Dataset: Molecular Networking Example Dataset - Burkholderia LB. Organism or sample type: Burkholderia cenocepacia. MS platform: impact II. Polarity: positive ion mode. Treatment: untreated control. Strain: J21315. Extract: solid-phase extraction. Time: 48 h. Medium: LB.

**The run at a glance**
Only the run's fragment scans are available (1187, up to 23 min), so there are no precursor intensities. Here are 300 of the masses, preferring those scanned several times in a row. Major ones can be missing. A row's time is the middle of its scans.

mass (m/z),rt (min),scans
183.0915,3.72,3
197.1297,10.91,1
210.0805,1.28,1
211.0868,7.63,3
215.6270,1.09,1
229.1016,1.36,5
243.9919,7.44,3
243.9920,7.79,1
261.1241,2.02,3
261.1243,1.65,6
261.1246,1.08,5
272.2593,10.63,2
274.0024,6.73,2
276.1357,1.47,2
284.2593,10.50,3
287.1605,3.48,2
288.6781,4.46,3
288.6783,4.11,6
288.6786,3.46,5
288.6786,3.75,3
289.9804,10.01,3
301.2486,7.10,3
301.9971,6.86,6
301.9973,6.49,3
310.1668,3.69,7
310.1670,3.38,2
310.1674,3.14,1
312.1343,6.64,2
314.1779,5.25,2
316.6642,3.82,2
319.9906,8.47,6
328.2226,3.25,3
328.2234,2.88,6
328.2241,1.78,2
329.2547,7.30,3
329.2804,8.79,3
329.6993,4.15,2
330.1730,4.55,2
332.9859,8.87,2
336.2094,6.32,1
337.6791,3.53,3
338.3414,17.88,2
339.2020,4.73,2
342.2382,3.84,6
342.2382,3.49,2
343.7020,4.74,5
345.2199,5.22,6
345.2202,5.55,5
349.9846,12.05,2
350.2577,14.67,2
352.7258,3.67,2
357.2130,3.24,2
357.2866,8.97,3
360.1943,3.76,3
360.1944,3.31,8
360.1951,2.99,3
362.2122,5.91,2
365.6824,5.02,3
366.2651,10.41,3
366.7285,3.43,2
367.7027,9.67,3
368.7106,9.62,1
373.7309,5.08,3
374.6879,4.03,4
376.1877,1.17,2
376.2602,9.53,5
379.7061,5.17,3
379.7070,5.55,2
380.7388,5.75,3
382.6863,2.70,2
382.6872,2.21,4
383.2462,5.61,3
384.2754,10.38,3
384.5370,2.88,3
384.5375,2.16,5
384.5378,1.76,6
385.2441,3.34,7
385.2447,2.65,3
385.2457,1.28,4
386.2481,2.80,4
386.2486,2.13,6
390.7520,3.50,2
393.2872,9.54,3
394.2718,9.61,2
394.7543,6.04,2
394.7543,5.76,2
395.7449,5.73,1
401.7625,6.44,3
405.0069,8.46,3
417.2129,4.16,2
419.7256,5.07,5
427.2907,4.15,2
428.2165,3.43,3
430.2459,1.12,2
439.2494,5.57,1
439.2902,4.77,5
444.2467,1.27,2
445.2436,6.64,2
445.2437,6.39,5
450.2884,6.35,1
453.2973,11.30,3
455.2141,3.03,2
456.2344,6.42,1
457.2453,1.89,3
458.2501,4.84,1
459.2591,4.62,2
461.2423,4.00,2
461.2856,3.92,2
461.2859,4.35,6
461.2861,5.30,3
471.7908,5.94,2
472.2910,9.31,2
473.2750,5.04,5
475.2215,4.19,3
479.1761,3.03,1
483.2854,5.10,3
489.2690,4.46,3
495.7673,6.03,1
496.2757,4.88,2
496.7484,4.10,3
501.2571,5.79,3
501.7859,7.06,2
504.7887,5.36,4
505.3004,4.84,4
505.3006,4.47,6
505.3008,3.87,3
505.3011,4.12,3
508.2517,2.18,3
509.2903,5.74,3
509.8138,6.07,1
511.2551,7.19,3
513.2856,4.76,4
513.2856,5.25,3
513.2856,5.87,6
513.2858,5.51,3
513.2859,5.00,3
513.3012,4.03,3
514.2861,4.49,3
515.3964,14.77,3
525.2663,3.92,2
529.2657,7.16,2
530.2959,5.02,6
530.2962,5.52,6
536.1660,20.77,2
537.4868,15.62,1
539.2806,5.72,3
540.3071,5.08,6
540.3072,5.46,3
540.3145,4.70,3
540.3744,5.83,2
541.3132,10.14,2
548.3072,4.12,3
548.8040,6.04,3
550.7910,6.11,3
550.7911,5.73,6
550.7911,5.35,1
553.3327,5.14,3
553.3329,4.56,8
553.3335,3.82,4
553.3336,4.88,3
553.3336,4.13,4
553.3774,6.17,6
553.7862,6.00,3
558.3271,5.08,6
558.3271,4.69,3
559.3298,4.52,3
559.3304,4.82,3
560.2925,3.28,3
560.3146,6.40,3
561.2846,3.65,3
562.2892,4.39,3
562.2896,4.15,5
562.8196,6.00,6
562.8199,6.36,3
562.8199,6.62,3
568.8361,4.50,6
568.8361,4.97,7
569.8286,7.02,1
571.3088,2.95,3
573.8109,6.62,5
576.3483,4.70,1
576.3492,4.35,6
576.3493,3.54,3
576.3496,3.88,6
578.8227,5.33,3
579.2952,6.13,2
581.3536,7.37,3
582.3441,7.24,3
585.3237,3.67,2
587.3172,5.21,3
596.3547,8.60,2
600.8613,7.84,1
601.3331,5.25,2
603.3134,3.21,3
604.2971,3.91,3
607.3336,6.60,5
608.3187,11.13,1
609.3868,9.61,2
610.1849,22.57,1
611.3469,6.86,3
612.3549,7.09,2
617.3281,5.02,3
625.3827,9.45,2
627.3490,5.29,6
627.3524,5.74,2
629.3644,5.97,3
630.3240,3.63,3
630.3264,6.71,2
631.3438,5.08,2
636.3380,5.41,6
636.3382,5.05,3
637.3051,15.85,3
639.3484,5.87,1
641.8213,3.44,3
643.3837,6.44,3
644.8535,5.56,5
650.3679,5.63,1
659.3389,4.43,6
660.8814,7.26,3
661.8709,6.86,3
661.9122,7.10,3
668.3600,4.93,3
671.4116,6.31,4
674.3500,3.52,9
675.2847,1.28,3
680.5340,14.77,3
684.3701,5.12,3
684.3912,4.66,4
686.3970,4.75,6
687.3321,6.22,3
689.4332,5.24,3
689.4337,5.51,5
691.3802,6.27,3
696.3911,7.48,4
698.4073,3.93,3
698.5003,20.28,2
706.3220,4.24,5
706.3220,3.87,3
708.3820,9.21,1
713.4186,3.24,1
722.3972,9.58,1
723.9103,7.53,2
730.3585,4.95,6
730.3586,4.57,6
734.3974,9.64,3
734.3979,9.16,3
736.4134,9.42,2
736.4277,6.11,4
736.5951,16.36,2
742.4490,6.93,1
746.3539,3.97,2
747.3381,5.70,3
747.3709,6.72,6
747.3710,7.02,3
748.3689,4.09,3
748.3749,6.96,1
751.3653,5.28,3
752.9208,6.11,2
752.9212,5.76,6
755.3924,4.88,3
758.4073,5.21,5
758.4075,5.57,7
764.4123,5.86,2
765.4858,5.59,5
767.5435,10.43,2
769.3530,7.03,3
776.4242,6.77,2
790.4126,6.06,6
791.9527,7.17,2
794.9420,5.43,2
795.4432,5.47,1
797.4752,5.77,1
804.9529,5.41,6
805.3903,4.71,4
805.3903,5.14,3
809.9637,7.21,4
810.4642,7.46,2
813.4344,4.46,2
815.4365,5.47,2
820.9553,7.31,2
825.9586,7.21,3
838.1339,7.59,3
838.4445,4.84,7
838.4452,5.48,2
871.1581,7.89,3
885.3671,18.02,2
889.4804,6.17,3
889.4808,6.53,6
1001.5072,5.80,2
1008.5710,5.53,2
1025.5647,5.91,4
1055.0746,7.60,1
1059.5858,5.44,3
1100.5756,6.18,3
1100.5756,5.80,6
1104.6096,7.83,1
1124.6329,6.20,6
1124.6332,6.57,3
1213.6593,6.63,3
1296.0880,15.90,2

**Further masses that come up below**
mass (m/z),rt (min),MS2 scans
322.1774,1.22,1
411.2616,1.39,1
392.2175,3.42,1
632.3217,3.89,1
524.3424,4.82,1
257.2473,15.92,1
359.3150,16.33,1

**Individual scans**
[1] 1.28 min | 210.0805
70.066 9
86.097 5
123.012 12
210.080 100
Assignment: [M+H]+ of C7H15NO4S: 3[N-Morpholino]propane sulfonic acid, O=S(=O)(O)CCCN1CCOCC1.
Peak assignments:
m/z 210.080 C7H16NO4S+ precursor
m/z 123.012 C3H7O3S+ (loss of C4H9NO)
m/z 86.097 C5H12N+ (loss of C2H4O4S)
m/z 70.066 C4H8N+ (loss of C3H8O4S)
Chance of each structure for C7H15NO4S [M+H]+:
3[N-Morpholino]propane sulfonic acid, O=S(=O)(O)CCCN1CCOCC1 (0.96)
other (0.04)

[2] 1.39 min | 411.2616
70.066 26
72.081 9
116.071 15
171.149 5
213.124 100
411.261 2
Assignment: Likely CC(C)C(N)C(=O)NC(C(=O)N1CCCC1C(=O)N1CCCC1C(=O)O)C(C)C or a close isomer (C20H34N4O5, [M+H]+). Likely class: Polypeptides.
Peak assignments:
m/z 411.261 C20H35N4O5+ precursor
m/z 213.124 C10H17N2O3+ (loss of C10H18N2O2)
m/z 171.149 C9H19N2O+
m/z 116.071 C5H10NO2+
m/z 72.081 C4H10N+
m/z 70.066 C4H8N+

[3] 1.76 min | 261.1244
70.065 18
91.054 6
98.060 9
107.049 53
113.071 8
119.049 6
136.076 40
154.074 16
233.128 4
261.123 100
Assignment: Neutral formula C14H16N2O3 ([M+H]+); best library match cyclo(tyrosyl-prolyl), SMILES O=C1C(Cc2ccc(O)cc2)N=C(O)C2CCCN12. A positional isomer or stereoisomer could give the same spectrum.
Peak assignments:
m/z 261.123 C14H17N2O3+ precursor
m/z 233.128 C13H17N2O2+ (loss of CO)
m/z 136.076 C8H10NO+ tyrosine immonium
m/z 119.049 C8H7O+ (loss of C6H10N2O2)
m/z 113.071 C5H9N2O+ (loss of C9H8O2)
m/z 107.049 C7H7O+ hydroxybenzyl
m/z 98.060 C5H8NO+ (loss of C9H9NO2)
m/z 91.054 C7H7+ benzyl/tropylium
m/z 70.065 C4H8N+ pyrrolinium (proline/pyrrolidine immonium)

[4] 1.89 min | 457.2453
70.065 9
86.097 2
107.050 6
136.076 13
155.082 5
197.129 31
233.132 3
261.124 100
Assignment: [M+H]+ of C24H32N4O5; a weak lead is Mabetailiamide, CC(C)C1NC(=O)C2CCCN2C(=O)C(Cc2ccc(O)cc2)NC(=O)C2CCCN2C1=O or something close to it. Likely class: Carboxylic acids and derivatives.
Peak assignments:
m/z 197.129 C10H17N2O2+
m/z 155.082 C7H11N2O2+
m/z 136.076 C8H10NO+
m/z 107.050 C7H7O+
m/z 70.065 C4H8N+

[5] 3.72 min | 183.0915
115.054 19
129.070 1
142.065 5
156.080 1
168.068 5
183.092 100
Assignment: [M+H]+ of C12H10N2: Harman, Cc1nccc2c1[nH]c1ccccc12.
Peak assignments:
m/z 183.092 C12H11N2+ precursor
m/z 156.080 C11H10N+ (loss of HCN)
m/z 142.065 C10H8N+ (loss of C2H3N)
m/z 129.070 C10H9+ (loss of C2H2N2)
m/z 115.054 C9H7+ (loss of C3H4N2)
Chance of each structure for C12H10N2 [M+H]+:
Harman, Cc1nccc2c1[nH]c1ccccc12 (0.92)
other (0.08)

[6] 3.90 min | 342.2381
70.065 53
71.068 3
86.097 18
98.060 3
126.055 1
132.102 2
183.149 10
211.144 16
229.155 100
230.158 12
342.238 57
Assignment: Putatively diprotin A (C17H31N3O4, [M+H]+): CCC(C)C(N)C(=O)N1CCCC1C(=O)NC(C(=O)O)C(C)CC Regioisomers cannot be ruled out by MS2.
Peak assignments:
m/z 342.238 C17H32N3O4+ precursor
m/z 229.155 C11H21N2O3+ (loss of C6H11NO)
m/z 211.144 C11H19N2O2+ (loss of C6H13NO2)
m/z 183.149 C10H19N2O+ (loss of C7H13NO3)
m/z 132.102 C6H14NO2+
m/z 126.055 C6H8NO2+
m/z 98.060 C5H8NO+
m/z 86.097 C5H12N+
m/z 70.065 C4H8N+

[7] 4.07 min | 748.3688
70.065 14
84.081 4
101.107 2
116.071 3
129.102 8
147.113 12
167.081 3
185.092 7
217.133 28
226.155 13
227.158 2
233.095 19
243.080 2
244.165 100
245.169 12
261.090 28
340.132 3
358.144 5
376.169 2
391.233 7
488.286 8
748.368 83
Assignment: Likely CSCCC(NC(=O)C(N)CCC(=O)O)C(=O)N1CCCC1C(=O)NC(Cc1ccccc1)C(=O)N1CCCC1C(=O)NC(CCCCN)C(=O)O or a close isomer (C35H53N7O9S, [M+H]+). Likely class: Polypeptides.
Peak assignments:
m/z 748.368 C35H54N7O9S+ precursor
m/z 244.165 C11H22N3O3+
m/z 226.155 C11H20N3O2+
m/z 217.133 C13H17N2O+
m/z 185.092 C8H13N2O3+
m/z 147.113 C6H15N2O2+
m/z 129.102 C6H13N2O+
m/z 70.065 C4H8N+

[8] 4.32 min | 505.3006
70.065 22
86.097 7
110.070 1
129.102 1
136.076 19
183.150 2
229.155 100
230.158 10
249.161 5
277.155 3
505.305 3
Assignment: [M+H]+ of C26H40N4O6; a weak lead is CCC(C)C(NC(=O)C1CCCN1C(=O)C(NC(=O)C(N)Cc1ccc(O)cc1)C(C)CC)C(=O)O or something close to it.
Peak assignments:
m/z 505.305 C26H41N4O6+ precursor
m/z 229.155 C11H21N2O3+
m/z 136.076 C8H10NO+
m/z 86.097 C5H12N+
m/z 70.065 C4H8N+

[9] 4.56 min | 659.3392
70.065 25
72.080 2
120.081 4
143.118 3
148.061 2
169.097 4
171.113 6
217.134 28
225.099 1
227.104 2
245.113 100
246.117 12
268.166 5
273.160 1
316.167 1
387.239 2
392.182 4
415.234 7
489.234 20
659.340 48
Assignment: Likely CC(NC(=O)C(N)C(C)C)C(=O)N1CCCC1C(=O)NC(Cc1ccccc1)C(=O)N1CCCC1C(=O)NC(CCC(=O)O)C(=O)O or a close isomer (C32H46N6O9, [M+H]+). Likely class: Carboxylic acids and derivatives.
Peak assignments:
m/z 659.340 C32H47N6O9+ precursor
m/z 268.166 C13H22N3O3+
m/z 217.134 C13H17N2O+
m/z 171.113 C8H15N2O2+
m/z 169.097 C8H13N2O2+
m/z 70.065 C4H8N+

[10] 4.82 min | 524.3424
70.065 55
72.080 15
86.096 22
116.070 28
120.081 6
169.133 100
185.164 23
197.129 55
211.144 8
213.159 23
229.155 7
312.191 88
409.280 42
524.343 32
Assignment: [M+H]+ of C26H45N5O6; a weak lead is CC(C)CC(NC(=O)C(N)C(C)C)C(=O)N1CCCC1C(=O)NC(C(=O)N1CCCC1C(=O)O)C(C)C or something close to it.
Peak assignments:
m/z 524.343 C26H46N5O6+ precursor
m/z 409.280 C21H37N4O4+ (loss of C5H9NO2)
m/z 312.191 C15H26N3O4+
m/z 229.155 C11H21N2O3+
m/z 213.159 C11H21N2O2+
m/z 211.144 C11H19N2O2+
m/z 197.129 C10H17N2O2+
m/z 185.164 C10H21N2O+
m/z 169.133 C9H17N2O+
m/z 120.081 C8H10N+
m/z 116.070 C5H10NO2+
m/z 86.096 C5H12N+
m/z 72.080 C4H10N+
m/z 70.065 C4H8N+

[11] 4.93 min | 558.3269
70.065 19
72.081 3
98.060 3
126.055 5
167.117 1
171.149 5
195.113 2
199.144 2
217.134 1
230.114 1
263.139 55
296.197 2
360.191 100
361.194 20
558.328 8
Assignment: Likely CC(C)C(N)C(=O)NC(C(=O)N1CCCC1C(=O)N1CCCC1C(=O)NC(Cc1ccccc1)C(=O)O)C(C)C or a close isomer (C29H43N5O6, [M+H]+). Likely class: Polypeptides.
Peak assignments:
m/z 558.328 C29H44N5O6+ precursor
m/z 360.191 C19H26N3O4+ (loss of C10H18N2O2)
m/z 263.139 C14H19N2O3+
m/z 171.149 C9H19N2O+
m/z 126.055 C6H8NO2+
m/z 70.065 C4H8N+

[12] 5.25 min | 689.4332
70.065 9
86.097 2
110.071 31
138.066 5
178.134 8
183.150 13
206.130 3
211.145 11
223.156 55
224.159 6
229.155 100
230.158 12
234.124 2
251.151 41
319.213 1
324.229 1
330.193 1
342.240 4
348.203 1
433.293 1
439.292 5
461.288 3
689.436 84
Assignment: [M+H]+ of C34H56N8O7; a weak lead is CC(C)CC(NC(=O)C1CCCN1C(=O)C(CC(C)C)NC(=O)C1CCCN1C(=O)C(CC(C)C)NC(=O)C(N)Cc1cnc[nH]1)C(=O)O or something close to it.
Peak assignments:
m/z 689.436 C34H57N8O7+ precursor
m/z 229.155 C11H21N2O3+
m/z 223.156 C11H19N4O+
m/z 211.145 C11H19N2O2+
m/z 183.150 C10H19N2O+
m/z 178.134 C10H16N3+
m/z 138.066 C6H8N3O+
m/z 110.071 C5H8N3+
m/z 70.065 C4H8N+
Chance of each structure for C34H56N8O7 [M+H]+:
CC(C)CC(NC(=O)C1CCCN1C(=O)C(CC(C)C)NC(=O)C1CCCN1C(=O)C(CC(C)C)NC(=O)C(N)Cc1cnc[nH]1)C(=O)O (0.31)
CC(C)CC(N)C(=O)NC(Cc1cnc[nH]1)C(=O)NC(CC(C)C)C(=O)N1CCCC1C(=O)NC(CC(C)C)C(=O)N1CCCC1C(=O)O (0.04)
other (0.65)

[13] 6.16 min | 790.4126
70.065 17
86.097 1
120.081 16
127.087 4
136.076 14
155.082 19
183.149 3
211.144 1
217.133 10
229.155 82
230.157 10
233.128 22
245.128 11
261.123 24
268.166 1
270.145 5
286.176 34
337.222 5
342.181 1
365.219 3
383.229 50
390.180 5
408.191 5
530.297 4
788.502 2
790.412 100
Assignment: Likely CCC(C)C(NC(=O)C1CCCN1C(=O)CNC(=O)C1CCCN1C(=O)C(Cc1ccccc1)NC(=O)C1CCCN1C(=O)C(N)Cc1ccc(O)cc1)C(=O)O or a close isomer (C41H55N7O9, [M+H]+).
Peak assignments:
m/z 790.412 C41H56N7O9+ precursor
m/z 261.123 C14H17N2O3+
m/z 245.128 C14H17N2O2+
m/z 233.128 C13H17N2O2+
m/z 229.155 C11H21N2O3+
m/z 217.133 C13H17N2O+
m/z 183.149 C10H19N2O+
m/z 155.082 C7H11N2O2+
m/z 136.076 C8H10NO+
m/z 127.087 C6H11N2O+
m/z 120.081 C8H10N+
m/z 70.065 C4H8N+

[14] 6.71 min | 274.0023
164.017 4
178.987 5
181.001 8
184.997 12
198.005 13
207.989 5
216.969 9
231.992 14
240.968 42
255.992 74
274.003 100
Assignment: Tentative: 7-hydroxy-5,8-bis(methylsulanyl)-4H-1,4-benzothiazin-3-one (C10H11NO2S3, [M+H]+), c1(SC)cc(O)c(SC)c2c1NC(=O)CS2, or a close isomer.
Peak assignments:
m/z 274.003 C10H12NO2S3+ precursor
m/z 255.992 C10H10NOS3+ (loss of H2O)
m/z 231.992 C8H10NOS3+ (loss of C2H2O)
m/z 207.989 C9H6NOS2+
m/z 198.005 C8H8NOS2+ (loss of C2H4OS)
m/z 164.017 C8H6NOS+ (loss of C2H6OS2)

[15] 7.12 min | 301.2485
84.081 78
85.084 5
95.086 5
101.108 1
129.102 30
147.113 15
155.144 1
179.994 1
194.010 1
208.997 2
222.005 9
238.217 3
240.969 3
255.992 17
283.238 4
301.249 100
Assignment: [M+H]+ of C16H32N2O3; best candidate, uncertain: Lys-C10:0, CCCCCCCCCC(=O)NC(CCCCN)C(=O)O. Likely class: Carboxylic acids and derivatives.
Peak assignments:
m/z 301.249 C16H33N2O3+ precursor
m/z 283.238 C16H31N2O2+ (loss of H2O)
m/z 238.217 C15H28NO+ (loss of CH5NO2)
m/z 147.113 C6H15N2O2+ (loss of C10H18O)
m/z 129.102 C6H13N2O+ (loss of C10H20O2)
m/z 95.086 C7H11+
m/z 84.081 C5H10N+
Chance of each structure for C16H32N2O3 [M+H]+:
Lys-C10:0, CCCCCCCCCC(=O)NC(CCCCN)C(=O)O (0.63)
other (0.37)

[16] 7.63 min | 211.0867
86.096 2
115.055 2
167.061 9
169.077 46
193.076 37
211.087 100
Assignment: [M+H]+ of C13H10N2O; best candidate, uncertain: 1-acetyl beta carboline, CC(=O)c1nccc2c1[nH]c1ccccc12.
Peak assignments:
m/z 211.087 C13H11N2O+ precursor
m/z 193.076 C13H9N2+ (loss of H2O)
m/z 169.077 C11H9N2+ (loss of C2H2O)
m/z 167.061 C11H7N2+ (loss of C2H4O)
m/z 115.055 C9H7+ (loss of C4H4N2O)
Chance of each structure for C13H10N2O [M+H]+:
1-acetyl beta carboline, CC(=O)c1nccc2c1[nH]c1ccccc12 (0.57)
1-(9H-pyrido[3,4-b]indol-3-yl)ethanone, CC(=O)c1cc2c(cn1)[nH]c1ccccc12 (0.04)
other (0.39)

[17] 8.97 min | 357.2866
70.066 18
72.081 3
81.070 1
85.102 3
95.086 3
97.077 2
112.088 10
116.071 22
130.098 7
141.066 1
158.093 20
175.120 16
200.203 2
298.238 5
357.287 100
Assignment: C18H36N4O3, [M+H]+: Arg-C12:0 or an isomer (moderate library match). CCCCCCCCCCCC(=O)NC(CCCN=C(N)N)C(=O)O Chain isomers are possible.
Peak assignments:
m/z 357.287 C18H37N4O3+ precursor
m/z 298.238 C17H32NO3+ (loss of CH5N3)
m/z 175.120 C6H15N4O2+ (loss of C12H22O)
m/z 158.093 C6H12N3O2+ (loss of C12H25NO)
m/z 141.066 C6H9N2O2+
m/z 130.098 C5H12N3O+
m/z 116.071 C5H10NO2+
m/z 112.088 C5H10N3+
m/z 97.077 C5H9N2+
m/z 95.086 C7H11+
m/z 85.102 C6H13+
m/z 81.070 C6H9+
m/z 72.081 C4H10N+
m/z 70.066 C4H8N+

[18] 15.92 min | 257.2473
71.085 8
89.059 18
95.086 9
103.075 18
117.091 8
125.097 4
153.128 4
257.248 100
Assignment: [M+H]+ of C16H32O2; a weak lead is Ethyl myristate, CCCCCCCCCCCCCC(=O)OCC or something close to it. Likely class: Fatty Acyls.
Peak assignments:
m/z 257.248 C16H33O2+ precursor
m/z 125.097 C8H13O+
m/z 117.091 C6H13O2+ (loss of C10H20)
m/z 103.075 C5H11O2+ (loss of C11H22)
m/z 95.086 C7H11+
m/z 71.085 C5H11+ (loss of C11H22O2)

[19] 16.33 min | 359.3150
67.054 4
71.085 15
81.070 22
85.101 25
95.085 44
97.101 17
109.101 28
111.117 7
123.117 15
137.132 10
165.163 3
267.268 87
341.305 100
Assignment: Tentative: MG 18:0 (C21H42O4, [M+H]+). Branching and the place of the chain on the backbone are not determined.
Peak assignments:
m/z 341.305 C21H41O3+ (loss of H2O)
m/z 267.268 C18H35O+ (loss of C3H8O3)
m/z 165.163 C12H21+
m/z 137.132 C10H17+
m/z 123.117 C9H15+
m/z 111.117 C8H15+
m/z 109.101 C8H13+
m/z 97.101 C7H13+
m/z 95.085 C7H11+
m/z 85.101 C6H13+
m/z 81.070 C6H9+
m/z 71.085 C5H11+
m/z 67.054 C5H7+

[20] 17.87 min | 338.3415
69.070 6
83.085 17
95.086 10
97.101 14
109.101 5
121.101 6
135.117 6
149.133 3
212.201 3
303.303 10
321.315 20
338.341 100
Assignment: C22H43NO, [M+H]+: FA 22:1 amide or an isomer (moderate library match). The chain is known only by its carbons and double bonds. Belongs to fatty acid amide.
Peak assignments:
m/z 338.341 C22H44NO+ precursor
m/z 321.315 C22H41O+ (loss of NH3)
m/z 303.303 C22H39+ (loss of H2O + NH3)
m/z 149.133 C11H17+
m/z 135.117 C10H15+
m/z 121.101 C9H13+
m/z 109.101 C8H13+
m/z 97.101 C7H13+
m/z 95.086 C7H11+
m/z 83.085 C6H11+
m/z 69.070 C5H9+

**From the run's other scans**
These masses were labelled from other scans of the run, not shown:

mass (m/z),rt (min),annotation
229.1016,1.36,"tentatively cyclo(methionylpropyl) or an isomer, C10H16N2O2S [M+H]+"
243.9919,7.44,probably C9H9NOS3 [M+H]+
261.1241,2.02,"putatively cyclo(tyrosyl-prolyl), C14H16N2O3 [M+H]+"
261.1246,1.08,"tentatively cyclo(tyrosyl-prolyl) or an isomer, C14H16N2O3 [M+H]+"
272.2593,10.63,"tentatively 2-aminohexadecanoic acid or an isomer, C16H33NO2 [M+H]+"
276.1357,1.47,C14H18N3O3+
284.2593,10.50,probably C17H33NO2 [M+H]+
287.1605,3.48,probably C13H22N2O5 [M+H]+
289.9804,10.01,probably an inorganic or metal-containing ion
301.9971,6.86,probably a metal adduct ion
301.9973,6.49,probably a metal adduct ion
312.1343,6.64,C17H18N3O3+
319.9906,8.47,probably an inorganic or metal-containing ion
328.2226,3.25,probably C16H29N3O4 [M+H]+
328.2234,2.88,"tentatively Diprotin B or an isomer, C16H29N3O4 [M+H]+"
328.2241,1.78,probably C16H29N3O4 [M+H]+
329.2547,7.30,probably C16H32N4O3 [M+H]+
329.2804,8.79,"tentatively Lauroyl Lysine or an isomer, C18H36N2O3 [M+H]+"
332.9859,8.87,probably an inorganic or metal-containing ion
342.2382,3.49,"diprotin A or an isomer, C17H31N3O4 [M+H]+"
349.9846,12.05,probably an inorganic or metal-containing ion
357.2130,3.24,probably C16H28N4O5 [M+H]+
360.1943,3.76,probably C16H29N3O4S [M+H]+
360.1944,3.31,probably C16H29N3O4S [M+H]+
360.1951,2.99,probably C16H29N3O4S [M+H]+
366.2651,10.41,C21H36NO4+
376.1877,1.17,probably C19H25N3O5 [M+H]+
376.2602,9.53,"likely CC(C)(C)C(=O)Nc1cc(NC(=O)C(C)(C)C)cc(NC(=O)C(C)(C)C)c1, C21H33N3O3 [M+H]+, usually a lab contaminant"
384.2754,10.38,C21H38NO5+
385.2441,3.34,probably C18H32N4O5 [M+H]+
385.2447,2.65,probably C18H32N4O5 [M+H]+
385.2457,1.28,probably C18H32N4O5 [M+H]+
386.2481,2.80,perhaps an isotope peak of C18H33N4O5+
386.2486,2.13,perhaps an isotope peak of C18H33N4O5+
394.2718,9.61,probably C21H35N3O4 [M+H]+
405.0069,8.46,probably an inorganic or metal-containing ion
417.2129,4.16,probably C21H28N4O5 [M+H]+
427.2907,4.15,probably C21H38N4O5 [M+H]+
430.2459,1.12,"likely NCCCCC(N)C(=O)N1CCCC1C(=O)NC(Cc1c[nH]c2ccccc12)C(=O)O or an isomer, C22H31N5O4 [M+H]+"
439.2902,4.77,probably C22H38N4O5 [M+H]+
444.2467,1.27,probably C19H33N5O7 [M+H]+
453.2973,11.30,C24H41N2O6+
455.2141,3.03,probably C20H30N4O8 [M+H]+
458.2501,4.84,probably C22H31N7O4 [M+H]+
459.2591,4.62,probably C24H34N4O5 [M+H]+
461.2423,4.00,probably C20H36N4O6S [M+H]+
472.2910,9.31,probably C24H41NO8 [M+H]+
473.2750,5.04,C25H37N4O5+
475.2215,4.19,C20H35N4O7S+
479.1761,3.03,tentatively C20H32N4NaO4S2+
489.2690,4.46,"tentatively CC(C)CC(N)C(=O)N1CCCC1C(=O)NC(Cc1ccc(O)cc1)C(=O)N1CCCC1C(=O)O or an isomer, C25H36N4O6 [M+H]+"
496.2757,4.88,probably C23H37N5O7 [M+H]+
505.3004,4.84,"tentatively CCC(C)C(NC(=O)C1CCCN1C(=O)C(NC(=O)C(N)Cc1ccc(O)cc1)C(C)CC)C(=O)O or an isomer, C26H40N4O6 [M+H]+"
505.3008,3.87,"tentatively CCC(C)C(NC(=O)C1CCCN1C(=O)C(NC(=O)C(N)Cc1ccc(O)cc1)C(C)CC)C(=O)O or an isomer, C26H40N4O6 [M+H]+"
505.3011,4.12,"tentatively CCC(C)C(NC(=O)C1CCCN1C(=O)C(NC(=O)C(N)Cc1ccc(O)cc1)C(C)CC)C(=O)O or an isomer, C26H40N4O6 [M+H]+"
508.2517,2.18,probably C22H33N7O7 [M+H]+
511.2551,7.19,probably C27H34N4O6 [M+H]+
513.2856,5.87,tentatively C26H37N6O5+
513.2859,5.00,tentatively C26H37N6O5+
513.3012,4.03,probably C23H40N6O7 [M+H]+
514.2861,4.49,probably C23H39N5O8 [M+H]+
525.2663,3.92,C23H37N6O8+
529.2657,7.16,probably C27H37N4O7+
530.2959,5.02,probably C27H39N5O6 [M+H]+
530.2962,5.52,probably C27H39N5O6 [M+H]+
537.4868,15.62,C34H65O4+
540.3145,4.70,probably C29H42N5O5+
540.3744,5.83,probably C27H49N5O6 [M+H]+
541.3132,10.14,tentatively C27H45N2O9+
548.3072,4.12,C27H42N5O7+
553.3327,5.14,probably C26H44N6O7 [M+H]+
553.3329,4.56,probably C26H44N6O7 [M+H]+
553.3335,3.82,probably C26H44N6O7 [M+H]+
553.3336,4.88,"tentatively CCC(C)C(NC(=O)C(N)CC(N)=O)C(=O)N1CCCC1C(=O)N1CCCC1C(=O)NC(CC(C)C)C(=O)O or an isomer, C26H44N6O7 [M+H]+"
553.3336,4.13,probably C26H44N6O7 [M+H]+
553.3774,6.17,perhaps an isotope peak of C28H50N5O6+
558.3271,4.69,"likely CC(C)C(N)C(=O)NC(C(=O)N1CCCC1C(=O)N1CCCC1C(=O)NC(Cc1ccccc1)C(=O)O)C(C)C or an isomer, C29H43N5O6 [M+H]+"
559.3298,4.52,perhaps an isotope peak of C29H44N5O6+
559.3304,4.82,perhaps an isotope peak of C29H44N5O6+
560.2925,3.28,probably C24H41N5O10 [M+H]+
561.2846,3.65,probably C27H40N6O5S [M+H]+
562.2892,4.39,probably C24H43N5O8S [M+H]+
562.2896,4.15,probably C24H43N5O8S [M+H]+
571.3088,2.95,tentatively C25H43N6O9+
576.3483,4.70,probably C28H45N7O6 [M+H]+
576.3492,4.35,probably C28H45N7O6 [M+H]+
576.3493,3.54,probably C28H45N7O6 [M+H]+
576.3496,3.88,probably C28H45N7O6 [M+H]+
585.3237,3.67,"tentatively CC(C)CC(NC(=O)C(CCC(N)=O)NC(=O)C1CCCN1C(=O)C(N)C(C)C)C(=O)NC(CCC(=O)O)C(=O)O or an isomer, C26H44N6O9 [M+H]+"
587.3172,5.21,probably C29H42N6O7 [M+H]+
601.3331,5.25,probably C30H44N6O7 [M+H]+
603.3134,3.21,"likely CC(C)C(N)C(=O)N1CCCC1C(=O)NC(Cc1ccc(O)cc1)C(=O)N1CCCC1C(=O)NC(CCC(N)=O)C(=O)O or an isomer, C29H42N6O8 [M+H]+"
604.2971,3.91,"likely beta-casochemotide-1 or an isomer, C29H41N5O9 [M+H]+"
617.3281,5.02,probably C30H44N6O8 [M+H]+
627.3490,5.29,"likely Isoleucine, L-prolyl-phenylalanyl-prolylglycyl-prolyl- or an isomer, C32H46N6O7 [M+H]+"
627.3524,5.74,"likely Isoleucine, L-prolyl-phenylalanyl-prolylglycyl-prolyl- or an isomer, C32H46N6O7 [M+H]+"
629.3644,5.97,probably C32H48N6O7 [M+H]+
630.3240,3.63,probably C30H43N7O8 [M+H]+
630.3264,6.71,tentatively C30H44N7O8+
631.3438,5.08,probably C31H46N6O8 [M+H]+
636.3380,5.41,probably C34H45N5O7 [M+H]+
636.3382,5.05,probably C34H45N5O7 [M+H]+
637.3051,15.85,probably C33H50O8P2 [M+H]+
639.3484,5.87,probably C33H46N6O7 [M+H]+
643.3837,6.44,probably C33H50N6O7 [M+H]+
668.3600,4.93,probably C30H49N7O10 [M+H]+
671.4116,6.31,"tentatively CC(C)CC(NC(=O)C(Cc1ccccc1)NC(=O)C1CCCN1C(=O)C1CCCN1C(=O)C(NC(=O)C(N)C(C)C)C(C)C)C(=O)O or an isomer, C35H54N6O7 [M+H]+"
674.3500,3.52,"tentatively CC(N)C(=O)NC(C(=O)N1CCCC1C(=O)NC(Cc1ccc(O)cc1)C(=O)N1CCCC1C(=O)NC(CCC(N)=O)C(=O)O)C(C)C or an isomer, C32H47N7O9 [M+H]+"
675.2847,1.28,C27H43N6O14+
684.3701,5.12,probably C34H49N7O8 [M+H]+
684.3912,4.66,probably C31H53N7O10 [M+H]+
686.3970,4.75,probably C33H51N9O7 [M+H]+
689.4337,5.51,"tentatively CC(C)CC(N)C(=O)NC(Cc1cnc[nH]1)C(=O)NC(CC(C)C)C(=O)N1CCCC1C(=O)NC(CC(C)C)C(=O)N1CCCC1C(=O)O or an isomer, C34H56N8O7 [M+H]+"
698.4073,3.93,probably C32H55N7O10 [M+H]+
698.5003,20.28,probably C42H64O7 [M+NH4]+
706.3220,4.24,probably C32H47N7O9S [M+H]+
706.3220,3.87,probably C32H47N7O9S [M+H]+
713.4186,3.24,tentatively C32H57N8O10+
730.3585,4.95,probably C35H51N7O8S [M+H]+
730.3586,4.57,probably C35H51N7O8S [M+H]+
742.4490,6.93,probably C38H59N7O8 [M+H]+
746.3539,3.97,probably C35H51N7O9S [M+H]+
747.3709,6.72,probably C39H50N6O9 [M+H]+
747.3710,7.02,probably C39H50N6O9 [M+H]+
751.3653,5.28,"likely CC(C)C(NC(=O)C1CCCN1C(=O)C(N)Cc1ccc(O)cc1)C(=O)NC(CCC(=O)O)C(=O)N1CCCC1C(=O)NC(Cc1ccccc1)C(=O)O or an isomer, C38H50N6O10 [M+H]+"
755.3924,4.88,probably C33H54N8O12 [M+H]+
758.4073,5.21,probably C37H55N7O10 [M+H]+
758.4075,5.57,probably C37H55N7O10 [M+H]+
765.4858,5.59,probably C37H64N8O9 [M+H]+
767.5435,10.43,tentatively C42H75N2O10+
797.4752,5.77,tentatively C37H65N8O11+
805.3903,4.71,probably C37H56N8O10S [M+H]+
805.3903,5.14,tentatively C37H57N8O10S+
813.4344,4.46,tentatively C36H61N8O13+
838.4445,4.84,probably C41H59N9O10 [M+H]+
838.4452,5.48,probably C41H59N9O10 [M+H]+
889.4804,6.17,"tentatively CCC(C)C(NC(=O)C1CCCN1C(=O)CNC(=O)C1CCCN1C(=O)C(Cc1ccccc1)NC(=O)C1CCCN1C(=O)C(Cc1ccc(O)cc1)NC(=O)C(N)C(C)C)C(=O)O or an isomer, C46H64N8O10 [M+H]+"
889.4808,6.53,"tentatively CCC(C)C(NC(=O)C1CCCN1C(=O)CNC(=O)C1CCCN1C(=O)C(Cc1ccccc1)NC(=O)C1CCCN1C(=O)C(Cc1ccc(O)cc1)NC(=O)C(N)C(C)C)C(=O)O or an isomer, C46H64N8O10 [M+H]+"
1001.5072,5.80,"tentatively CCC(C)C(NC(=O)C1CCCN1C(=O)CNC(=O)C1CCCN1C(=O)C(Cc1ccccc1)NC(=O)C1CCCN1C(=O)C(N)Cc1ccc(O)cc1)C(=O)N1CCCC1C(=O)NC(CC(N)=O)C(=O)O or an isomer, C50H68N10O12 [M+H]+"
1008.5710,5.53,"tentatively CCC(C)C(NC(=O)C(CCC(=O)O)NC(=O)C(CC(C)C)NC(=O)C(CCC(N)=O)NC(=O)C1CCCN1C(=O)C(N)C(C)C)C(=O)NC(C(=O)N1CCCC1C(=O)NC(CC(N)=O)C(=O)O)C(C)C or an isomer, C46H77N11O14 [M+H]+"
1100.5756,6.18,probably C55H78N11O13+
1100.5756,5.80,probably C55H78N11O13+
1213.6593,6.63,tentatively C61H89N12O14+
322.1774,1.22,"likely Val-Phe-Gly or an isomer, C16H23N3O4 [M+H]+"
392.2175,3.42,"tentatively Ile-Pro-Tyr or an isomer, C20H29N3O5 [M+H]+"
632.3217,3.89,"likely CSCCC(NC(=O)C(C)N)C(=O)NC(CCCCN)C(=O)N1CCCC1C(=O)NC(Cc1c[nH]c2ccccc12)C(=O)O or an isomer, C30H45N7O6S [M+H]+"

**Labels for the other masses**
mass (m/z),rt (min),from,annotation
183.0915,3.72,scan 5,"Harman, C12H10N2 [M+H]+"
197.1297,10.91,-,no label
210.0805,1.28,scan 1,"3[N-Morpholino]propane sulfonic acid, C7H15NO4S [M+H]+, usually a lab contaminant"
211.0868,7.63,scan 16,"tentatively 1-acetyl beta carboline, C13H10N2O [M+H]+"
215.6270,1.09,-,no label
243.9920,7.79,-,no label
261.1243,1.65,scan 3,"putatively cyclo(tyrosyl-prolyl), C14H16N2O3 [M+H]+"
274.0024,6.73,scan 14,"tentatively 7-hydroxy-5,8-bis(methylsulanyl)-4H-1,4-benzothiazin-3-one or an isomer, C10H11NO2S3 [M+H]+"
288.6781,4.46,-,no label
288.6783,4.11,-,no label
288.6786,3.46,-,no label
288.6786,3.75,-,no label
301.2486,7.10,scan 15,"tentatively Lys-C10:0, C16H32N2O3 [M+H]+"
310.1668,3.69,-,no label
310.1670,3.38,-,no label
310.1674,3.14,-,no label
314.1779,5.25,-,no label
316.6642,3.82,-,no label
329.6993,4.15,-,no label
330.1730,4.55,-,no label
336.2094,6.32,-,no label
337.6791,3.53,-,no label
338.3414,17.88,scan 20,"tentatively FA 22:1 amide or an isomer, C22H43NO [M+H]+, usually a lab contaminant"
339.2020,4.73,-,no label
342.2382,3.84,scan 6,"putatively diprotin A or an isomer, C17H31N3O4 [M+H]+"
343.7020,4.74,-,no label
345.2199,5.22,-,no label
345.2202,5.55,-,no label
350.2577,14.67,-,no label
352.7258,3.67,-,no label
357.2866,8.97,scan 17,"tentatively Arg-C12:0 or an isomer, C18H36N4O3 [M+H]+"
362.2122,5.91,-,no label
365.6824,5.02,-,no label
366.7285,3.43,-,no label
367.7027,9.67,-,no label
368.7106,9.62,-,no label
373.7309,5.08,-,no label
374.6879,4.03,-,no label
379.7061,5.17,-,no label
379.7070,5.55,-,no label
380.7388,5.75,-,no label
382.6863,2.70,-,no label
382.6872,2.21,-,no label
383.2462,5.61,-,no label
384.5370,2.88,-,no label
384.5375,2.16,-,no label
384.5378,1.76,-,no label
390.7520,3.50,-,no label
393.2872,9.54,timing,"probably [M+NH4]+ of the molecule that gives 376.2602 (C21H33N3O3), usually a lab contaminant"
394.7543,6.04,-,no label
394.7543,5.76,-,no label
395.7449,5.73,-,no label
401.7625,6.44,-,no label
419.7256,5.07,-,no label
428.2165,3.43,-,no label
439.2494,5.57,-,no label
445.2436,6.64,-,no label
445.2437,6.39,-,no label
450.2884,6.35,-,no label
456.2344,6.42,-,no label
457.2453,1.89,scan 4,"tentatively Mabetailiamide or an isomer, C24H32N4O5 [M+H]+"
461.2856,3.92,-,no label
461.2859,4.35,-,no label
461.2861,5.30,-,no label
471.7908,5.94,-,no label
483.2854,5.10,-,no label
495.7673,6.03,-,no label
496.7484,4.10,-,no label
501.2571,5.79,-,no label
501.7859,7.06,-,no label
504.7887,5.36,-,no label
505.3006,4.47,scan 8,"tentatively CCC(C)C(NC(=O)C1CCCN1C(=O)C(NC(=O)C(N)Cc1ccc(O)cc1)C(C)CC)C(=O)O or an isomer, C26H40N4O6 [M+H]+"
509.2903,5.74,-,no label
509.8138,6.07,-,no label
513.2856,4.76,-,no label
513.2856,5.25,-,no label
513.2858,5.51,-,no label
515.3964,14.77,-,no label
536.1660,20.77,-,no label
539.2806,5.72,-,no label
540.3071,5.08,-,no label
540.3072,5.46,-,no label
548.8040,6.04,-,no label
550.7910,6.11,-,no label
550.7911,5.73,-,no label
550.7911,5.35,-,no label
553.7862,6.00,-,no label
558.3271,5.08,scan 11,"likely CC(C)C(N)C(=O)NC(C(=O)N1CCCC1C(=O)N1CCCC1C(=O)NC(Cc1ccccc1)C(=O)O)C(C)C or an isomer, C29H43N5O6 [M+H]+"
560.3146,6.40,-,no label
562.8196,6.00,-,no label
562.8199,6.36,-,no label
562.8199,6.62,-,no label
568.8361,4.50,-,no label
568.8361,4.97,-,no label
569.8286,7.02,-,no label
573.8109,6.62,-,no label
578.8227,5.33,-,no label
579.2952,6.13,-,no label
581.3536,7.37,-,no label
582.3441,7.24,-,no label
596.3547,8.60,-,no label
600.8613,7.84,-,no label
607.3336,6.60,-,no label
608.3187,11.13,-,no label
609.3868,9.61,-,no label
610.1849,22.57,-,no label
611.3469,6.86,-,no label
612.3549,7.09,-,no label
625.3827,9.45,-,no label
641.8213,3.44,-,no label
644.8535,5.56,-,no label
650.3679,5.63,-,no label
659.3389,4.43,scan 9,"likely CC(NC(=O)C(N)C(C)C)C(=O)N1CCCC1C(=O)NC(Cc1ccccc1)C(=O)N1CCCC1C(=O)NC(CCC(=O)O)C(=O)O or an isomer, C32H46N6O9 [M+H]+"
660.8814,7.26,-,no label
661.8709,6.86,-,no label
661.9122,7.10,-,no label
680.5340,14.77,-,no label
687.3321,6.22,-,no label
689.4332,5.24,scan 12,"tentatively CC(C)CC(NC(=O)C1CCCN1C(=O)C(CC(C)C)NC(=O)C1CCCN1C(=O)C(CC(C)C)NC(=O)C(N)Cc1cnc[nH]1)C(=O)O or an isomer, C34H56N8O7 [M+H]+"
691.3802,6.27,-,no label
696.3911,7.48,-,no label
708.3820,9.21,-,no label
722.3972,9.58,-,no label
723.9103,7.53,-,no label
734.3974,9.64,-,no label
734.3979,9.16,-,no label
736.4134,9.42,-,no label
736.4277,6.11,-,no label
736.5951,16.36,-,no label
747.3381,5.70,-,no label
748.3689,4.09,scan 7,"likely CSCCC(NC(=O)C(N)CCC(=O)O)C(=O)N1CCCC1C(=O)NC(Cc1ccccc1)C(=O)N1CCCC1C(=O)NC(CCCCN)C(=O)O or an isomer, C35H53N7O9S [M+H]+"
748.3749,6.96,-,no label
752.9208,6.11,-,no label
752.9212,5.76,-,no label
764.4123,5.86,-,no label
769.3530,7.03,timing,probably [M+Na]+ of the molecule that gives 747.3710 (C39H50N6O9)
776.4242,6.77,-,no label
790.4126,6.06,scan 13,"likely CCC(C)C(NC(=O)C1CCCN1C(=O)CNC(=O)C1CCCN1C(=O)C(Cc1ccccc1)NC(=O)C1CCCN1C(=O)C(N)Cc1ccc(O)cc1)C(=O)O or an isomer, C41H55N7O9 [M+H]+"
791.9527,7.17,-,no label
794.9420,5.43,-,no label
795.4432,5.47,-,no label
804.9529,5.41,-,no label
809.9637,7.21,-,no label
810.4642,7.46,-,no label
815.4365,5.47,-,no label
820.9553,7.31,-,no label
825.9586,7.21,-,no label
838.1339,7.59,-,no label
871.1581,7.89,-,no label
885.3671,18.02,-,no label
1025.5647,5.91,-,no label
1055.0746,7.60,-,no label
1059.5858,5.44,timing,probably [2M+H]+ of the molecule that gives 530.2962 (C27H39N5O6)
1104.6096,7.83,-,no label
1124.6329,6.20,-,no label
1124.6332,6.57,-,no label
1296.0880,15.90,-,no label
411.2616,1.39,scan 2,"likely CC(C)C(N)C(=O)NC(C(=O)N1CCCC1C(=O)N1CCCC1C(=O)O)C(C)C or an isomer, C20H34N4O5 [M+H]+"
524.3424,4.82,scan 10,"tentatively CC(C)CC(NC(=O)C(N)C(C)C)C(=O)N1CCCC1C(=O)NC(C(=O)N1CCCC1C(=O)O)C(C)C or an isomer, C26H45N5O6 [M+H]+"
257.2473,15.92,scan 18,"tentatively Ethyl myristate or an isomer, C16H32O2 [M+H]+"
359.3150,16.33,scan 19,"tentatively MG 18:0 or an isomer, C21H42O4 [M+H]+"

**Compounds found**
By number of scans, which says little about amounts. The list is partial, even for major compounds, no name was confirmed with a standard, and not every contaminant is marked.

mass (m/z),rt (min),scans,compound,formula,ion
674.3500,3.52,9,tentatively CC(N)C(=O)NC(C(=O)N1CCCC1C(=O)NC(Cc1ccc(O)cc1)C(=O)N1CCCC1C(=O)NC(CCC(N)=O)C(=O)O)C(C)C or an isomer,C32H47N7O9,[M+H]+
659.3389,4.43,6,likely CC(NC(=O)C(N)C(C)C)C(=O)N1CCCC1C(=O)NC(Cc1ccccc1)C(=O)N1CCCC1C(=O)NC(CCC(=O)O)C(=O)O or an isomer,C32H46N6O9,[M+H]+
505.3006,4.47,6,tentatively CCC(C)C(NC(=O)C1CCCN1C(=O)C(NC(=O)C(N)Cc1ccc(O)cc1)C(C)CC)C(=O)O or an isomer,C26H40N4O6,[M+H]+
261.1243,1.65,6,putatively cyclo(tyrosyl-prolyl),C14H16N2O3,[M+H]+
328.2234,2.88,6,tentatively Diprotin B or an isomer,C16H29N3O4,[M+H]+
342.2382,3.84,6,putatively diprotin A or an isomer,C17H31N3O4,[M+H]+
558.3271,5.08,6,likely CC(C)C(N)C(=O)NC(C(=O)N1CCCC1C(=O)N1CCCC1C(=O)NC(Cc1ccccc1)C(=O)O)C(C)C or an isomer,C29H43N5O6,[M+H]+
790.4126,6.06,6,likely CCC(C)C(NC(=O)C1CCCN1C(=O)CNC(=O)C1CCCN1C(=O)C(Cc1ccccc1)NC(=O)C1CCCN1C(=O)C(N)Cc1ccc(O)cc1)C(=O)O or an isomer,C41H55N7O9,[M+H]+
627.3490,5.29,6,"likely Isoleucine, L-prolyl-phenylalanyl-prolylglycyl-prolyl- or an isomer",C32H46N6O7,[M+H]+
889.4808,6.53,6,tentatively CCC(C)C(NC(=O)C1CCCN1C(=O)CNC(=O)C1CCCN1C(=O)C(Cc1ccccc1)NC(=O)C1CCCN1C(=O)C(Cc1ccc(O)cc1)NC(=O)C(N)C(C)C)C(=O)O or an isomer,C46H64N8O10,[M+H]+
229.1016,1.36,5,tentatively cyclo(methionylpropyl) or an isomer,C10H16N2O2S,[M+H]+
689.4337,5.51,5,tentatively CC(C)CC(N)C(=O)NC(Cc1cnc[nH]1)C(=O)NC(CC(C)C)C(=O)N1CCCC1C(=O)NC(CC(C)C)C(=O)N1CCCC1C(=O)O or an isomer,C34H56N8O7,[M+H]+
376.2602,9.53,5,"likely CC(C)(C)C(=O)Nc1cc(NC(=O)C(C)(C)C)cc(NC(=O)C(C)(C)C)c1, usually a lab contaminant",C21H33N3O3,[M+H]+
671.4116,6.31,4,tentatively CC(C)CC(NC(=O)C(Cc1ccccc1)NC(=O)C1CCCN1C(=O)C1CCCN1C(=O)C(NC(=O)C(N)C(C)C)C(C)C)C(=O)O or an isomer,C35H54N6O7,[M+H]+
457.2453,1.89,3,tentatively Mabetailiamide or an isomer,C24H32N4O5,[M+H]+
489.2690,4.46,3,tentatively CC(C)CC(N)C(=O)N1CCCC1C(=O)NC(Cc1ccc(O)cc1)C(=O)N1CCCC1C(=O)O or an isomer,C25H36N4O6,[M+H]+
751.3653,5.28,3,likely CC(C)C(NC(=O)C1CCCN1C(=O)C(N)Cc1ccc(O)cc1)C(=O)NC(CCC(=O)O)C(=O)N1CCCC1C(=O)NC(Cc1ccccc1)C(=O)O or an isomer,C38H50N6O10,[M+H]+
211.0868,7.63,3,tentatively 1-acetyl beta carboline,C13H10N2O,[M+H]+
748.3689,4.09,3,likely CSCCC(NC(=O)C(N)CCC(=O)O)C(=O)N1CCCC1C(=O)NC(Cc1ccccc1)C(=O)N1CCCC1C(=O)NC(CCCCN)C(=O)O or an isomer,C35H53N7O9S,[M+H]+
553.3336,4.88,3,tentatively CCC(C)C(NC(=O)C(N)CC(N)=O)C(=O)N1CCCC1C(=O)N1CCCC1C(=O)NC(CC(C)C)C(=O)O or an isomer,C26H44N6O7,[M+H]+
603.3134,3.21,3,likely CC(C)C(N)C(=O)N1CCCC1C(=O)NC(Cc1ccc(O)cc1)C(=O)N1CCCC1C(=O)NC(CCC(N)=O)C(=O)O or an isomer,C29H42N6O8,[M+H]+
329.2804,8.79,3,tentatively Lauroyl Lysine or an isomer,C18H36N2O3,[M+H]+
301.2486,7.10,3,tentatively Lys-C10:0,C16H32N2O3,[M+H]+
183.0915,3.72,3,Harman,C12H10N2,[M+H]+
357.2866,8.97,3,tentatively Arg-C12:0 or an isomer,C18H36N4O3,[M+H]+
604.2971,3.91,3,likely beta-casochemotide-1 or an isomer,C29H41N5O9,[M+H]+
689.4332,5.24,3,tentatively CC(C)CC(NC(=O)C1CCCN1C(=O)C(CC(C)C)NC(=O)C1CCCN1C(=O)C(CC(C)C)NC(=O)C(N)Cc1cnc[nH]1)C(=O)O or an isomer,C34H56N8O7,[M+H]+
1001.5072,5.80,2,tentatively CCC(C)C(NC(=O)C1CCCN1C(=O)CNC(=O)C1CCCN1C(=O)C(Cc1ccccc1)NC(=O)C1CCCN1C(=O)C(N)Cc1ccc(O)cc1)C(=O)N1CCCC1C(=O)NC(CC(N)=O)C(=O)O or an isomer,C50H68N10O12,[M+H]+
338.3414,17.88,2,"tentatively FA 22:1 amide or an isomer, usually a lab contaminant",C22H43NO,[M+H]+
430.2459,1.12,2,likely NCCCCC(N)C(=O)N1CCCC1C(=O)NC(Cc1c[nH]c2ccccc12)C(=O)O or an isomer,C22H31N5O4,[M+H]+
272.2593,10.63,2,tentatively 2-aminohexadecanoic acid or an isomer,C16H33NO2,[M+H]+
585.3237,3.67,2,tentatively CC(C)CC(NC(=O)C(CCC(N)=O)NC(=O)C1CCCN1C(=O)C(N)C(C)C)C(=O)NC(CCC(=O)O)C(=O)O or an isomer,C26H44N6O9,[M+H]+
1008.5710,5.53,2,tentatively CCC(C)C(NC(=O)C(CCC(=O)O)NC(=O)C(CC(C)C)NC(=O)C(CCC(N)=O)NC(=O)C1CCCN1C(=O)C(N)C(C)C)C(=O)NC(C(=O)N1CCCC1C(=O)NC(CC(N)=O)C(=O)O)C(C)C or an isomer,C46H77N11O14,[M+H]+
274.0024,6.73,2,"tentatively 7-hydroxy-5,8-bis(methylsulanyl)-4H-1,4-benzothiazin-3-one or an isomer",C10H11NO2S3,[M+H]+
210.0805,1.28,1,"3[N-Morpholino]propane sulfonic acid, usually a lab contaminant",C7H15NO4S,[M+H]+
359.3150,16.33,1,tentatively MG 18:0 or an isomer,C21H42O4,[M+H]+
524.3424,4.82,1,tentatively CC(C)CC(NC(=O)C(N)C(C)C)C(=O)N1CCCC1C(=O)NC(C(=O)N1CCCC1C(=O)O)C(C)C or an isomer,C26H45N5O6,[M+H]+
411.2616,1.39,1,likely CC(C)C(N)C(=O)NC(C(=O)N1CCCC1C(=O)N1CCCC1C(=O)O)C(C)C or an isomer,C20H34N4O5,[M+H]+
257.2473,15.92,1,tentatively Ethyl myristate or an isomer,C16H32O2,[M+H]+
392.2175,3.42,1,tentatively Ile-Pro-Tyr or an isomer,C20H29N3O5,[M+H]+
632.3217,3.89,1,likely CSCCC(NC(=O)C(C)N)C(=O)NC(CCCCN)C(=O)N1CCCC1C(=O)NC(Cc1c[nH]c2ccccc12)C(=O)O or an isomer,C30H45N7O6S,[M+H]+
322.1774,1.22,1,likely Val-Phe-Gly or an isomer,C16H23N3O4,[M+H]+